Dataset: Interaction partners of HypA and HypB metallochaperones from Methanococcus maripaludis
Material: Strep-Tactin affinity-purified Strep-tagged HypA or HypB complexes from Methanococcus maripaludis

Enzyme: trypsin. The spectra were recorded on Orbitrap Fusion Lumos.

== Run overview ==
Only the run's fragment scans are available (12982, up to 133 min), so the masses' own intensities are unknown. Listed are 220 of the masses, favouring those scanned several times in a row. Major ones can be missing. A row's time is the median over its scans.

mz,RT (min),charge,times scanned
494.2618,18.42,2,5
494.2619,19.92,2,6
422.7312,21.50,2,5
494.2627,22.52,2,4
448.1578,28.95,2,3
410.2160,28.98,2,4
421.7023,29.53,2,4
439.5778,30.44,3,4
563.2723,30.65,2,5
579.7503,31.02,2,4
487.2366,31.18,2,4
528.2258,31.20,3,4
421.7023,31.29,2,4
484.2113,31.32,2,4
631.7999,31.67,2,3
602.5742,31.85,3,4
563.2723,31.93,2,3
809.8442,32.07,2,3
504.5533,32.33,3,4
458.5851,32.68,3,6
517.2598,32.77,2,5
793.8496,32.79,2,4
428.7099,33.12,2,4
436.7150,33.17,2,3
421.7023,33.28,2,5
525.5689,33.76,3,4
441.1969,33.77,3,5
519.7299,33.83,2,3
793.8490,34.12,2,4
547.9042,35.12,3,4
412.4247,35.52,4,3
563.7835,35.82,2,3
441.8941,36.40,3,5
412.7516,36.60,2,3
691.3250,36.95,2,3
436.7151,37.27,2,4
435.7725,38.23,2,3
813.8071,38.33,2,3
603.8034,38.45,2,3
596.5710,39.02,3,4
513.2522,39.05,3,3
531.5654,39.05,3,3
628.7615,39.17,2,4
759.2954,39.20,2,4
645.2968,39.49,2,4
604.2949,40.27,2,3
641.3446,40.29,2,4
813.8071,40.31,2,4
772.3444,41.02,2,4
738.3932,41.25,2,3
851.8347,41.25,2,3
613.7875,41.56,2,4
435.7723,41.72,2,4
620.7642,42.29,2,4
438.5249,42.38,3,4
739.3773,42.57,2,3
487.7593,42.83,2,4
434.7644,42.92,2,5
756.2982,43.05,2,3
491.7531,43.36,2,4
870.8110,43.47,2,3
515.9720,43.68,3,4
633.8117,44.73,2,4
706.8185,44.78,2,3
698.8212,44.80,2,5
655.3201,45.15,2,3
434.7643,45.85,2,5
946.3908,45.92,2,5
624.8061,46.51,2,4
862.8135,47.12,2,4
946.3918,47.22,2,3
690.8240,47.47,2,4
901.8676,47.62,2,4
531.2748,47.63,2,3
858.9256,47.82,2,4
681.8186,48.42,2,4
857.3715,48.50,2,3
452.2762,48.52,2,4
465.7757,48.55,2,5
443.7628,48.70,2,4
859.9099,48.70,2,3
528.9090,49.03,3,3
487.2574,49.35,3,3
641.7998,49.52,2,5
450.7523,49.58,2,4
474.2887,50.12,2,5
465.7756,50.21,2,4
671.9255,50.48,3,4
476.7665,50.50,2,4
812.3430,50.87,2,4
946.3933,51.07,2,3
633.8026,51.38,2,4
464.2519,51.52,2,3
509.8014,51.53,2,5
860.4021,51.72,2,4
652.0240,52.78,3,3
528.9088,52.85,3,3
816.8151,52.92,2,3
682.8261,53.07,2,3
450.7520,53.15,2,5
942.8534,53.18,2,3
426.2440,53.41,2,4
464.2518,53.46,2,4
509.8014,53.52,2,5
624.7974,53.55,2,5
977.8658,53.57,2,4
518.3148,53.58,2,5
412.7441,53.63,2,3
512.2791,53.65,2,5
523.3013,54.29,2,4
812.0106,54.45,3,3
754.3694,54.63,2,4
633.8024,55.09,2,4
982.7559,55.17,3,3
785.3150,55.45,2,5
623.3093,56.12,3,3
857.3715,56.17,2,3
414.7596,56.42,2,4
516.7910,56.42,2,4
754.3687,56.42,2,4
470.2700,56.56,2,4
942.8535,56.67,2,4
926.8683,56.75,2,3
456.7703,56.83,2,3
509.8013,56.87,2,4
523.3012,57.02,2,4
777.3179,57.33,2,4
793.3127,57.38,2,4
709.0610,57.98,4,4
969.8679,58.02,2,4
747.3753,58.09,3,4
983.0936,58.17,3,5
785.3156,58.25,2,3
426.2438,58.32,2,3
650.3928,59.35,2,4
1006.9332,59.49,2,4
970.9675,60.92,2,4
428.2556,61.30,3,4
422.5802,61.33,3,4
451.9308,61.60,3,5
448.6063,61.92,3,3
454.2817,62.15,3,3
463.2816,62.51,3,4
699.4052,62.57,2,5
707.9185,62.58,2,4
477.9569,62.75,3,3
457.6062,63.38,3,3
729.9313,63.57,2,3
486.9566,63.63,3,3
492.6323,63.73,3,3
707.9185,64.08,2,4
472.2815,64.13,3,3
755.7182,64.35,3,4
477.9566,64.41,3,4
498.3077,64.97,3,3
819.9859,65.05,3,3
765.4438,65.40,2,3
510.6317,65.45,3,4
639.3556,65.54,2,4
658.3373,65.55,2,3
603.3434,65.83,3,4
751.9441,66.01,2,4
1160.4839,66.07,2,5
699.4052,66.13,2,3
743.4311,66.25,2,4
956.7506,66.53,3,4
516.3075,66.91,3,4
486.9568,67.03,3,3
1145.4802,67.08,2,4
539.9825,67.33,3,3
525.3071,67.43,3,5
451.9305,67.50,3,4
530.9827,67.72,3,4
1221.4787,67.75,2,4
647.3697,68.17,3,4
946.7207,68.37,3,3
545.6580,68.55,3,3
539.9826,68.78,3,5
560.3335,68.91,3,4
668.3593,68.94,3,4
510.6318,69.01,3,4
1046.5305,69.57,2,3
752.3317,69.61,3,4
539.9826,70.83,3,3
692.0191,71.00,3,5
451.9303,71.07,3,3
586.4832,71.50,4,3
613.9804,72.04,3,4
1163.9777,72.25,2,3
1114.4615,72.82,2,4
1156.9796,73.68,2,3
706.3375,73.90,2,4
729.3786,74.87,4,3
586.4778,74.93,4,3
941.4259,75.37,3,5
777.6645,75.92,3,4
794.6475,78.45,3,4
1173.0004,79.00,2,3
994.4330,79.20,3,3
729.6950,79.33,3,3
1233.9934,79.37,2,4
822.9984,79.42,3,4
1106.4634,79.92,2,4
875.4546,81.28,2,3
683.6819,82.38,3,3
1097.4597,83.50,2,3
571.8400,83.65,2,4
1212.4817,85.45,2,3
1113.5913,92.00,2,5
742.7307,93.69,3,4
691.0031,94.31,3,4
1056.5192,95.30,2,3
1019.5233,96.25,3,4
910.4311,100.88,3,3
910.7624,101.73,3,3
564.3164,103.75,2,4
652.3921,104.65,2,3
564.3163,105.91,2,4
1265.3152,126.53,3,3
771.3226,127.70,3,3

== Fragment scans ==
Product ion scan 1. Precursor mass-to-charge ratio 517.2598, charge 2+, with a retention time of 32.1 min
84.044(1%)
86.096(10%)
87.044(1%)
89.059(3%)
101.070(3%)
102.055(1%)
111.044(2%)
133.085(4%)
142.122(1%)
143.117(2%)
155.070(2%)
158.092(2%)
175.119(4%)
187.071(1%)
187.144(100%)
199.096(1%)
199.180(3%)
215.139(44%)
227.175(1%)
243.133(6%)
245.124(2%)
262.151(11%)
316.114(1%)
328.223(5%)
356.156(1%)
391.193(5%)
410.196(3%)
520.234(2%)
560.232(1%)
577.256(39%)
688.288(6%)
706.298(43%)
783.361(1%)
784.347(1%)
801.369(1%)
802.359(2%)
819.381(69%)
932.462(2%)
Ranked matches:
1. TLLEGEESR, probability 99%
From: Keratin, type II cytoskeletal 1 (KRT1, P04264, Homo sapiens) (or a close relative), a common contaminant
Peak identities:
  84.044 imm(E-H2O)
  86.096 imm(L/I)
  102.055 imm(E)
  158.092 y1-NH3
  175.119 y1
  187.071 internal-EG
  187.144 a2
  199.180 internal-LL-CO
  215.139 b2
  227.175 internal-LL
  243.133 internal-LE
  245.124 y2-NH3
  262.151 y2
  316.114 internal-EGE
  328.223 b3
  391.193 y3
  410.196 y7 2+
  520.234 y4
  560.232 y5-NH3
  577.256 y5
  688.288 y6-H2O
  706.298 y6
  801.369 y7-H2O
  802.359 y7-NH3
  819.381 y7
  932.462 y8

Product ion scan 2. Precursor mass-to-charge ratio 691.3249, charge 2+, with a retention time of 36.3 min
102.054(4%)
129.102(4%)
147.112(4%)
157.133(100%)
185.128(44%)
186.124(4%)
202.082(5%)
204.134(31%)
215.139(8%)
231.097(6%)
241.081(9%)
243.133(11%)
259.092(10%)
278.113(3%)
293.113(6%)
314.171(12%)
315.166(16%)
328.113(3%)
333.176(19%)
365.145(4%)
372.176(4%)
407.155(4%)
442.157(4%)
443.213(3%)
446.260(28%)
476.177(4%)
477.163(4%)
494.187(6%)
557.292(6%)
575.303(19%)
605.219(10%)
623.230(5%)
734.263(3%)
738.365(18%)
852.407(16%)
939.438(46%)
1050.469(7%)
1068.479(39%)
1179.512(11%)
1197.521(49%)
Ranked matches:
1. ALEESNYELEGK, probability 99%
From: Keratin, type I cytoskeletal 10 (KRT10, P13645, Homo sapiens) (or a close relative), a common contaminant
Peak identities:
  102.054 imm(E)
  129.102 y1-H2O
  147.112 y1
  157.133 a2
  185.128 b2
  186.124 y2-H2O
  202.082 internal-SN
  204.134 y2
  215.139 internal-LE-CO
  231.097 internal-EE-CO
  241.081 internal-EE-H2O
  243.133 internal-LE
  259.092 internal-EE
  278.113 internal-NY
  293.113 internal-YE
  314.171 b3
  315.166 y3-H2O
  333.176 y3
  365.145 internal-SNY
  372.176 internal-LEE
  407.155 internal-NYE
  443.213 b4
  446.260 y4
  494.187 internal-ESNY
  557.292 y5-H2O
  575.303 y5
  738.365 y6
  852.407 y7
  939.438 y8
  1050.469 y9-H2O
  1068.479 y9
  1179.512 y10-H2O
  1197.521 y10

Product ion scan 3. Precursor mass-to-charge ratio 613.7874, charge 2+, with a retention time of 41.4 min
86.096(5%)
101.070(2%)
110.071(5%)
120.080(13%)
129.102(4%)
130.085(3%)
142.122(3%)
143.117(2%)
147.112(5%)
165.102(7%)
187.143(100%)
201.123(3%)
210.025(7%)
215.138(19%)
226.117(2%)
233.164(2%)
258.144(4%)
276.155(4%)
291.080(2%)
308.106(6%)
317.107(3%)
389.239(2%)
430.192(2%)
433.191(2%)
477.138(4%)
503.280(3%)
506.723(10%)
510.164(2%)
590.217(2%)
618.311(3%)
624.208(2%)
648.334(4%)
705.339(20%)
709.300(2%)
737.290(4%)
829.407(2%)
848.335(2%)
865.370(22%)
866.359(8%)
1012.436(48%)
Ranked matches:
1. TIFC[+57.0215]SDNIEK, probability 99%
From: Uncharacterized protein (HNP93_001433, A0A7J9P6B1)
Peak identities:
  86.096 imm(L/I)
  120.080 imm(F)
  129.102 y1-H2O
  130.085 y1-NH3
  147.112 y1
  187.143 a2
  215.138 b2
  258.144 y2-H2O
  276.155 y2
  308.106 internal-FC[+57.0215]
  317.107 internal-SDN
  389.239 y3
  430.192 internal-SDNI
  433.191 y7 2+
  477.138 internal-C[+57.0215]SDN
  503.280 y4
  506.723 y8 2+
  510.164 internal-FC[+57.0215]SD
  618.311 y5
  705.339 y6
  848.335 y7-NH3
  865.370 y7
  1012.436 y8

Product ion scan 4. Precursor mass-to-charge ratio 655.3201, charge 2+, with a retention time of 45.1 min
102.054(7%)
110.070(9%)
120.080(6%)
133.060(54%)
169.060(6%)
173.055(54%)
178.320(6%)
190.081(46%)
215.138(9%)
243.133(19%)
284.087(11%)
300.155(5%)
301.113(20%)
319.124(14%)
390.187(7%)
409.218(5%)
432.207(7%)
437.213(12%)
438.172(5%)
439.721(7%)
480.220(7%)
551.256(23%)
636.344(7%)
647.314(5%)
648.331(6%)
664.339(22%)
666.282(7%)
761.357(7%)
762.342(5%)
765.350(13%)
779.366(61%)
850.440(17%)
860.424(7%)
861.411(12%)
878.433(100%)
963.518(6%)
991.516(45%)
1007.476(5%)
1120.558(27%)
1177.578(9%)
Ranked matches:
1. LGEHNIDVLEGN, probability 99%
From: Trypsin (P00761, Sus scrofa), a common contaminant
Peak identities:
  102.054 imm(E)
  110.070 imm(H)
  133.060 y1
  173.055 y2-NH3
  190.081 y2
  215.138 internal-LE-CO
  243.133 internal-LE
  300.155 b3
  301.113 y3-H2O
  319.124 y3
  390.187 b7 2+
  409.218 a4
  432.207 y4
  437.213 b4
  438.172 internal-GEHN
  439.721 b8 2+
  480.220 internal-HNID
  551.256 b5
  636.344 a6
  647.314 b6-NH3
  664.339 b6
  761.357 b7-H2O
  762.342 b7-NH3
  779.366 b7
  850.440 a8
  860.424 b8-H2O
  861.411 b8-NH3
  878.433 b8
  963.518 a9
  991.516 b9
  1120.558 b10
  1177.578 b11

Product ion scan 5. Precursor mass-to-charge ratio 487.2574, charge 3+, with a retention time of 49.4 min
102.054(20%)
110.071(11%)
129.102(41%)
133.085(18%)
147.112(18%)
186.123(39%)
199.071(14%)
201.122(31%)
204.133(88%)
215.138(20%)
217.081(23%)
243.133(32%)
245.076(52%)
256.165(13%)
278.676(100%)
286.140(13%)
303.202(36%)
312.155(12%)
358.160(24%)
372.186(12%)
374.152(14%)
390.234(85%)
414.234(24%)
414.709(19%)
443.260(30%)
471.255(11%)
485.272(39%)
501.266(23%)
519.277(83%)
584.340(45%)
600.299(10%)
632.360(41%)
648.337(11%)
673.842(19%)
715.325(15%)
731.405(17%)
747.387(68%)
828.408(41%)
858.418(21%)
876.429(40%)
Ranked matches:
1. LGKDAVEDLESVGK, probability 99%
From: Dermcidin (DCD, P81605, Homo sapiens), a common contaminant
Peak identities:
  102.054 imm(E)
  129.102 y1-H2O
  147.112 y1
  186.123 y2-H2O
  199.071 internal-ES-H2O
  204.133 y2
  215.138 internal-LE-CO
  217.081 internal-ES
  243.133 internal-LE
  245.076 internal-ED
  286.140 internal-DAV
  303.202 y3
  358.160 internal-EDL
  372.186 internal-GKDA
  390.234 y4
  414.234 b4
  414.709 b8 2+
  471.255 b9 2+
  485.272 b5
  501.266 y5-H2O
  519.277 y5
  584.340 b6
  632.360 y6
  673.842 y13 2+
  747.387 y7
  828.408 b8
  858.418 y8-H2O
  876.429 y8

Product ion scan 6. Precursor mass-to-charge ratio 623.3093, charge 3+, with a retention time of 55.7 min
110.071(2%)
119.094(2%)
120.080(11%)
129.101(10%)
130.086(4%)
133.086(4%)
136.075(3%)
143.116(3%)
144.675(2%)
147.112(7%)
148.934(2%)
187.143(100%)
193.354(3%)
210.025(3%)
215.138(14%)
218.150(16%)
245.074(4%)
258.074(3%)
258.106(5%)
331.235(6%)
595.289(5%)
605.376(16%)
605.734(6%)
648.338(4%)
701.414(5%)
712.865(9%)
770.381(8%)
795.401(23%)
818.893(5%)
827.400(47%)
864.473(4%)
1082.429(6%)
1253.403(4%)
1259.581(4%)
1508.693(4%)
Ranked matches:
1. TLNDM[+15.9949]RQEYEQLIAK, probability 99%
From: Keratin, type I cytoskeletal 9 (KRT9, P35527, Homo sapiens) (or a close relative), a common contaminant
Peak identities:
  129.101 y1-H2O
  130.086 y1-NH3
  136.075 imm(Y)
  147.112 y1
  187.143 a2
  215.138 b2
  218.150 y2
  258.106 internal-QE
  331.235 y3
  701.414 y6
  712.865 y11 2+
  770.381 y12 2+
  795.401 y13-CH4SO 2+
  818.893 y13-NH3 2+
  827.400 y13 2+
  864.473 y7

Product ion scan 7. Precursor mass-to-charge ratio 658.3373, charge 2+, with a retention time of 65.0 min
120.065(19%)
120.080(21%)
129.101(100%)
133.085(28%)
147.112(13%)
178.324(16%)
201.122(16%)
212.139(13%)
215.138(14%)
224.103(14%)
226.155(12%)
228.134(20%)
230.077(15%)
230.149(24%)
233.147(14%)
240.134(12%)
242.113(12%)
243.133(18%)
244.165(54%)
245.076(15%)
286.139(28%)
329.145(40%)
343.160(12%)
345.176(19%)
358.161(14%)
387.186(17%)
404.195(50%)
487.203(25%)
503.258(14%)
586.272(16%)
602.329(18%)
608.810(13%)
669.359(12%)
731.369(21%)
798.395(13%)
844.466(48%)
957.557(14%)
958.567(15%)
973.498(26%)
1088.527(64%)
Ranked matches:
1. VNDINLEIGDLT, probability 90%
From: Hydrogenase maturation factor HypA (hypA, Q6M0H0)
Peak identities:
  120.065 y1
  215.138 y2-H2O
  233.147 y2
  329.145 b3
  387.186 y4-H2O
  669.359 b6
  798.395 b7

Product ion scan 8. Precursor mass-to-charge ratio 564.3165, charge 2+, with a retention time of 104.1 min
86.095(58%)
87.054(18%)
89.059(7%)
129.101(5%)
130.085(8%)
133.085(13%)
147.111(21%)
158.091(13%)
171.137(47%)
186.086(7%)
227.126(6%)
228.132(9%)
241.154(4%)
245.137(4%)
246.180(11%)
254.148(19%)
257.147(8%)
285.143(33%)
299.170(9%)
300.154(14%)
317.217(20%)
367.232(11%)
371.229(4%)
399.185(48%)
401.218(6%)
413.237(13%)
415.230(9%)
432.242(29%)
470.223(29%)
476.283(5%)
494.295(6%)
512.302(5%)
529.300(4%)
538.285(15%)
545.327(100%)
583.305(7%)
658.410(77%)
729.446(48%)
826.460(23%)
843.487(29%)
Ranked matches:
1. PDEKIVEGIK, probability 50%
From: 2-aminoadipate transaminase (HNP85_001531, A0A8T4H1G5), if the peptide is right
Peak identities:
  86.095 imm(L/I)
  129.101 y1-H2O
  130.085 y1-NH3
  147.111 y1
  300.154 internal-EGI
  317.217 y3
  371.229 internal-EKI
  470.223 b4
  545.327 y5
  583.305 b5
  658.410 y6

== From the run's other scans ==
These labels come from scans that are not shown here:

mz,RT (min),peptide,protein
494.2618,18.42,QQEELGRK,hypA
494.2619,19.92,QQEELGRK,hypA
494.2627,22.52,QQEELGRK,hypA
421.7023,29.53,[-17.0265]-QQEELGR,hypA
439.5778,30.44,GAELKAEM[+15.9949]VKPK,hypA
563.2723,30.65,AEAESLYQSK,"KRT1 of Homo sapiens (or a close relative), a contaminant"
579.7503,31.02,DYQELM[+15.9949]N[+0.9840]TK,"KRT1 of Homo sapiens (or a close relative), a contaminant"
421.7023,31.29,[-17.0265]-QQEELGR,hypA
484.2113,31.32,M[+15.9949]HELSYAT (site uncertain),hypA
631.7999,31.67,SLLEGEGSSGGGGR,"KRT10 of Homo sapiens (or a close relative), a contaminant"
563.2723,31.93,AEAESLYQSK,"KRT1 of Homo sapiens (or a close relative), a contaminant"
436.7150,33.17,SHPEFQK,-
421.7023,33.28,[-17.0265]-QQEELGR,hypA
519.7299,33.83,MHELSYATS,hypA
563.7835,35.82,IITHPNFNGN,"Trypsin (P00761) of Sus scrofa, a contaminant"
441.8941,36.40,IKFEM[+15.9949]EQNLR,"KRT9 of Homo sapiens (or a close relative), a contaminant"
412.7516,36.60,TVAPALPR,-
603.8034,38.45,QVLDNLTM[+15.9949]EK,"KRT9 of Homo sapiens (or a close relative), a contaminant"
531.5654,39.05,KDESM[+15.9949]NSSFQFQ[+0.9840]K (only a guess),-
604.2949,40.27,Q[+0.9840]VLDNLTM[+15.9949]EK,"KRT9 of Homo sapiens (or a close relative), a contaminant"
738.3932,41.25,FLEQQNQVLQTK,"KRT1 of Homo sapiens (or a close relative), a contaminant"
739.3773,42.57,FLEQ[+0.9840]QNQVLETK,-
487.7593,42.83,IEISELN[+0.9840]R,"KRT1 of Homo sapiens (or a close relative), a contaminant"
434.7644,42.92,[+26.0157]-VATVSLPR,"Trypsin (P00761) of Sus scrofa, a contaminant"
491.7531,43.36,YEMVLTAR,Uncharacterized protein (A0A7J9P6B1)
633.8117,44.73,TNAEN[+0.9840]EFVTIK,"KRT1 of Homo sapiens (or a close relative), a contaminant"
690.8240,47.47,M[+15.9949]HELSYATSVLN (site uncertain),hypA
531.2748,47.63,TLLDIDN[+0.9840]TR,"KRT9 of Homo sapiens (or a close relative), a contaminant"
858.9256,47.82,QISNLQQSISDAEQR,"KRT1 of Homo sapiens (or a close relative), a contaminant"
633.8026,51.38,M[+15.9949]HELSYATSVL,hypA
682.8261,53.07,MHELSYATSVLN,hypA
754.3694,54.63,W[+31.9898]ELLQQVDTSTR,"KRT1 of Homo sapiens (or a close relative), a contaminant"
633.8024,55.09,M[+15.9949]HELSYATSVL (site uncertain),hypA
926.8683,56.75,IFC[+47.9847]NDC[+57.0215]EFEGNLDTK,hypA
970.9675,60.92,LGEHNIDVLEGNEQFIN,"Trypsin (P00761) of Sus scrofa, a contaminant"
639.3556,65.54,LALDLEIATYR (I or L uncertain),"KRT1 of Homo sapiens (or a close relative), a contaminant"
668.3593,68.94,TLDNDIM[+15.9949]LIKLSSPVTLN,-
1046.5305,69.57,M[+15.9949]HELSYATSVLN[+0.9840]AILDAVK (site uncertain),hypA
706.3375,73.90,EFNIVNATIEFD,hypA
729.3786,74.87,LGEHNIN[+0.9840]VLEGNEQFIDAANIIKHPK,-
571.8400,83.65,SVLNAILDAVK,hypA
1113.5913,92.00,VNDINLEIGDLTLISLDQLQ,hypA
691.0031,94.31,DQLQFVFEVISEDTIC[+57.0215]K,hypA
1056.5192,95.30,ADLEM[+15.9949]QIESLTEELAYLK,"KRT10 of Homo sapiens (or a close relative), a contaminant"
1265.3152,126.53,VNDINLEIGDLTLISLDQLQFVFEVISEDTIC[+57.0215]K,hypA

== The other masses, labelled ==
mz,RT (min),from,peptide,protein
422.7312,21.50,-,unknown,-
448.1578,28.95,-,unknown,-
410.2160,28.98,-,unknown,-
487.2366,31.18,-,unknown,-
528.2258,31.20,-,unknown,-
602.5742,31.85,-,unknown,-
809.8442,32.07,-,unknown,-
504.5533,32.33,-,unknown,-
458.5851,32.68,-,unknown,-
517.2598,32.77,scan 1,TLLEGEESR,"KRT1 of Homo sapiens (or a close relative), a contaminant"
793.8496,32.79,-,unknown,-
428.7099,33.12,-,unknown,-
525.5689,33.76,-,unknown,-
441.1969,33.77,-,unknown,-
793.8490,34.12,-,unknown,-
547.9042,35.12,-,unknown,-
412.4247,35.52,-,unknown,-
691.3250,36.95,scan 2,ALEESNYELEGK,"KRT10 of Homo sapiens (or a close relative), a contaminant"
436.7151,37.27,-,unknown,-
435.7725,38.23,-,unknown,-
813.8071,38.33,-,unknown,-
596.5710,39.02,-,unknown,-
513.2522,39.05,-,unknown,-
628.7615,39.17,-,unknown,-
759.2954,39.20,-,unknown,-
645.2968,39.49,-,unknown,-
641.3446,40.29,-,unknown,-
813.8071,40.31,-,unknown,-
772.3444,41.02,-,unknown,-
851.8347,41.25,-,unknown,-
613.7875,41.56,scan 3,TIFC[+57.0215]SDNIEK,Uncharacterized protein (A0A7J9P6B1)
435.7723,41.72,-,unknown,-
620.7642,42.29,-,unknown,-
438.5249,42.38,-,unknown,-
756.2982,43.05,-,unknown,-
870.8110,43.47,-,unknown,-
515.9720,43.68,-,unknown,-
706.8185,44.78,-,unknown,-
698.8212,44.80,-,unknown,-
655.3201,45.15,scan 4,LGEHNIDVLEGN,"Trypsin (P00761) of Sus scrofa, a contaminant"
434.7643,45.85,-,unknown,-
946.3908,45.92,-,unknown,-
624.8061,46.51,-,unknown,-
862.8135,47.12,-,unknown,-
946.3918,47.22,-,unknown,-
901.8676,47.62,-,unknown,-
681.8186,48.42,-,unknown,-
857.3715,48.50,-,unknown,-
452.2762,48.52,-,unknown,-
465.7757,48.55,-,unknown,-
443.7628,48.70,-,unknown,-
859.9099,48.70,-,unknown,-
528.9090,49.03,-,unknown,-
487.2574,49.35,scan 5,LGKDAVEDLESVGK,"DCD of Homo sapiens, a contaminant"
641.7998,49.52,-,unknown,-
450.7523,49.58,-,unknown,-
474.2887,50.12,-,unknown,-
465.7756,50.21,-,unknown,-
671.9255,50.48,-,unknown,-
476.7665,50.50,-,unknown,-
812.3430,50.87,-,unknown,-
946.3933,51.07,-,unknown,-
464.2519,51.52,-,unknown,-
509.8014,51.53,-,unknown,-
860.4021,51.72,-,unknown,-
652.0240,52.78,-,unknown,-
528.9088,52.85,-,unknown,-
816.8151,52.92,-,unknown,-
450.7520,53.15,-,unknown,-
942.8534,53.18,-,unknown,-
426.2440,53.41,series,"likely a PEG-type polymer or detergent, one of a series 44.026 Da apart in neutral mass",-
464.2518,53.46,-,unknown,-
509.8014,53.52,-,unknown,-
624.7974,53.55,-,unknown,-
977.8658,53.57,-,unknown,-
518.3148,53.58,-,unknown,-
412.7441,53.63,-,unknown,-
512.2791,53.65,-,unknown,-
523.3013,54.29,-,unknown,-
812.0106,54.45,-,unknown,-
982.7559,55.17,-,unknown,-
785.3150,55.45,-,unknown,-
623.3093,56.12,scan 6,TLNDM[+15.9949]RQEYEQLIAK,"KRT9 of Homo sapiens (or a close relative), a contaminant"
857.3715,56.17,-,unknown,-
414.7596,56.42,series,"likely a PEG-type polymer or detergent, one of a series 44.026 Da apart in neutral mass",-
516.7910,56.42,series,"likely a PEG-type polymer or detergent, one of a series 44.026 Da apart in neutral mass",-
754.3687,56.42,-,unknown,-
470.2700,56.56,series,"likely a PEG-type polymer or detergent, one of a series 44.026 Da apart in neutral mass",-
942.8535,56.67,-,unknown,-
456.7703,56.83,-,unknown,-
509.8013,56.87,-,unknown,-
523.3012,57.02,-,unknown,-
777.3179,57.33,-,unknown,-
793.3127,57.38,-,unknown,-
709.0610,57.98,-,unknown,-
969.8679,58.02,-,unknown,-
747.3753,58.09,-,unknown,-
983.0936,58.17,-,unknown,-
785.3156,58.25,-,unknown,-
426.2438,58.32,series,"likely a PEG-type polymer or detergent, one of a series 44.026 Da apart in neutral mass",-
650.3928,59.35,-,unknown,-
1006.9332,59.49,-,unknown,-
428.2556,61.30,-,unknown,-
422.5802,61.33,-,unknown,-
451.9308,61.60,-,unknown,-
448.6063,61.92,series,"likely a PEG-type polymer or detergent, one of a series 44.026 Da apart in neutral mass",-
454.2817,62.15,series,"likely a PEG-type polymer or detergent, one of a series 44.026 Da apart in neutral mass",-
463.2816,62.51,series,"likely a PEG-type polymer or detergent, one of a series 44.026 Da apart in neutral mass",-
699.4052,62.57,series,"likely a PEG-type polymer or detergent, one of a series 44.026 Da apart in neutral mass",-
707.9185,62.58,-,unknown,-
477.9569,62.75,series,"likely a PEG-type polymer or detergent, one of a series 44.026 Da apart in neutral mass",-
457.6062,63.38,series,"likely a PEG-type polymer or detergent, one of a series 44.026 Da apart in neutral mass",-
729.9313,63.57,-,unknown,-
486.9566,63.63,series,"likely a PEG-type polymer or detergent, one of a series 44.026 Da apart in neutral mass",-
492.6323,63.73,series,"likely a PEG-type polymer or detergent, one of a series 44.026 Da apart in neutral mass",-
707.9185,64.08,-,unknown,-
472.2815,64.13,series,"likely a PEG-type polymer or detergent, one of a series 44.026 Da apart in neutral mass",-
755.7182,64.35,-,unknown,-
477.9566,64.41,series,"likely a PEG-type polymer or detergent, one of a series 44.026 Da apart in neutral mass",-
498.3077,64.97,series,"likely a PEG-type polymer or detergent, one of a series 44.026 Da apart in neutral mass",-
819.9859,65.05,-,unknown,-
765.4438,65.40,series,"likely a PEG-type polymer or detergent, one of a series 44.026 Da apart in neutral mass",-
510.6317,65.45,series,"likely a PEG-type polymer or detergent, one of a series 44.026 Da apart in neutral mass",-
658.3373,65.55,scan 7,VNDINLEIGDLT,hypA
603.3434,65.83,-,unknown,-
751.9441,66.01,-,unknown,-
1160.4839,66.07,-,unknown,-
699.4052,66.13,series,"likely a PEG-type polymer or detergent, one of a series 44.026 Da apart in neutral mass",-
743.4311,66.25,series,"likely a PEG-type polymer or detergent, one of a series 44.026 Da apart in neutral mass",-
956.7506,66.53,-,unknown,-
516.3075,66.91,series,"likely a PEG-type polymer or detergent, one of a series 44.026 Da apart in neutral mass",-
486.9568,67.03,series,"likely a PEG-type polymer or detergent, one of a series 44.026 Da apart in neutral mass",-
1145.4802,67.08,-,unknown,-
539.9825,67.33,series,"likely a PEG-type polymer or detergent, one of a series 44.026 Da apart in neutral mass",-
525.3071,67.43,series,"likely a PEG-type polymer or detergent, one of a series 44.026 Da apart in neutral mass",-
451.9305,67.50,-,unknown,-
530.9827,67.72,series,"likely a PEG-type polymer or detergent, one of a series 44.026 Da apart in neutral mass",-
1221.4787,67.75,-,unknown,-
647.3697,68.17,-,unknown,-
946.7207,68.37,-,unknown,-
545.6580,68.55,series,"likely a PEG-type polymer or detergent, one of a series 44.026 Da apart in neutral mass",-
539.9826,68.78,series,"likely a PEG-type polymer or detergent, one of a series 44.026 Da apart in neutral mass",-
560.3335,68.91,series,"likely a PEG-type polymer or detergent, one of a series 44.026 Da apart in neutral mass",-
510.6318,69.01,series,"likely a PEG-type polymer or detergent, one of a series 44.026 Da apart in neutral mass",-
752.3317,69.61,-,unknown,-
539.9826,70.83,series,"likely a PEG-type polymer or detergent, one of a series 44.026 Da apart in neutral mass",-
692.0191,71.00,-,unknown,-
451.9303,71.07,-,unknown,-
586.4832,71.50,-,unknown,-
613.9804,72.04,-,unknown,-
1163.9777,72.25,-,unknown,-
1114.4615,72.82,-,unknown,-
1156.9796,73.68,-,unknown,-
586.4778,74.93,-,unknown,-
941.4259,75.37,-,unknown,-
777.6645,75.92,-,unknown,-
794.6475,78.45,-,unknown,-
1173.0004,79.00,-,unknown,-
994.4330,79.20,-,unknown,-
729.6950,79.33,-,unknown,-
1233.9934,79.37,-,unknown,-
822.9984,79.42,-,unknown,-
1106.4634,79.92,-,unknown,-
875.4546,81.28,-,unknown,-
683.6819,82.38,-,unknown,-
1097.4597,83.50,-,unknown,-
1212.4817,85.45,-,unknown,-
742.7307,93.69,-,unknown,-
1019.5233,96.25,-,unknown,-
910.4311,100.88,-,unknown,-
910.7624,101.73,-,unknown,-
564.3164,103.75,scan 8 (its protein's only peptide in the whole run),PDEKIVEGIK (uncertain),"2-aminoadipate transaminase (A0A8T4H1G5), if the peptide is right (rests on one peptide)"
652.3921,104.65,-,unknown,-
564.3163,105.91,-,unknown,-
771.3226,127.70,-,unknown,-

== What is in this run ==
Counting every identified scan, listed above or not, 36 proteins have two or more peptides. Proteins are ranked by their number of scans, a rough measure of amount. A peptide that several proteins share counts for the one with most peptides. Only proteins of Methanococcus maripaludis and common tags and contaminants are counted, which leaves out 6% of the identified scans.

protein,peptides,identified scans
"Hydrogenase maturation factor HypA (hypA, Q6M0H0)",66,945
"Keratin, type II cytoskeletal 1 (KRT1, P04264, Homo sapiens), a common contaminant",43,155
"Trypsin (P00761, Sus scrofa), a common contaminant",16,91
"Keratin, type I cytoskeletal 9 (KRT9, P35527, Homo sapiens), a common contaminant",28,90
"Uncharacterized protein (HNP93_001433, A0A7J9P6B1)",11,71
"Keratin, type I cytoskeletal 10 (KRT10, P13645, Homo sapiens), a common contaminant",27,65
"Keratin, type II cytoskeletal 2 epidermal (KRT2, P35908, Homo sapiens), a common contaminant",17,29
"Keratin, type II cytoskeletal 5 (KRT5, P13647, Homo sapiens), a common contaminant",15,26
"Keratin, type I cytoskeletal 14 (KRT14, P02533, Homo sapiens), a common contaminant",13,24
"S-layer protein (slp, Q6M088)",9,16
"Large ribosomal subunit protein eL32 (rpl32e, Q6LXD6)",6,15
"Albumin (ALB, P02769, Bos taurus), a common contaminant",8,11
"Keratin, type I cytoskeletal 16 (KRT16, P08779, Homo sapiens), a common contaminant",8,11
"Large ribosomal subunit protein uL6 (rpl6, Q6LXD7)",7,11
"Keratin, type II cytoskeletal 6A (KRT6A, P02538, Homo sapiens), a common contaminant",7,10
"Large ribosomal subunit protein uL16 (rpl10e, Q6LXR0)",6,10
"Large ribosomal subunit protein uL15 (rpl15, Q6LXD1)",4,6
"Dermcidin (DCD, P81605, Homo sapiens), a common contaminant",3,6
"HSP20 family protein (H0S71_08455, A0A7J9NYU4)",3,6
"Putative flavodoxin (MMP0433, Q6M039)",3,5
"Methyl-coenzyme M reductase subunit alpha (HNP86_000167, A0A7J9NQV7)",4,4
"UPF0179 protein MMP1679 (MMP1679, Q6LWN0)",3,4
"Protease 1 (P15636, Achromobacter lyticus), a common contaminant",2,4
"Nascent polypeptide-associated complex protein (nac, Q6M0I0)",3,3
"Large ribosomal subunit protein uL11 (rpl11, P62445)",3,3
"Albumin (ALB, P02768, Homo sapiens), a common contaminant",3,3
"Acetolactate synthase small subunit (ilvH, A0A2L1CA46)",3,3
"Uncharacterized protein (HNP87_000852, A0A7J9PRA2)",3,3
"Putative transcriptional regulatory protein MMP0086 (MMP0086, Q6M132)",2,2
"Keratin, type I cytoskeletal 17 (KRT17, Q04695, Homo sapiens), a common contaminant",2,2
"Alpha-S1-casein (CSN1S1, P02662, Bos taurus), a common contaminant",2,2
"Filaggrin-2 (FLG2, Q5D862, Homo sapiens), a common contaminant",2,2
"Methyl-coenzyme M reductase subunit beta (HNP88_001639, A0A7J9NPS6)",2,2
"DUF1947 domain-containing protein (H0S71_08835, A0A2L1CAT9)",2,2
"DUF2124 domain-containing protein (HNP94_001134, A0A2L1C8L6)",2,2
"Uncharacterized protein (HNP85_000538, A0A8T4H0H6)",2,2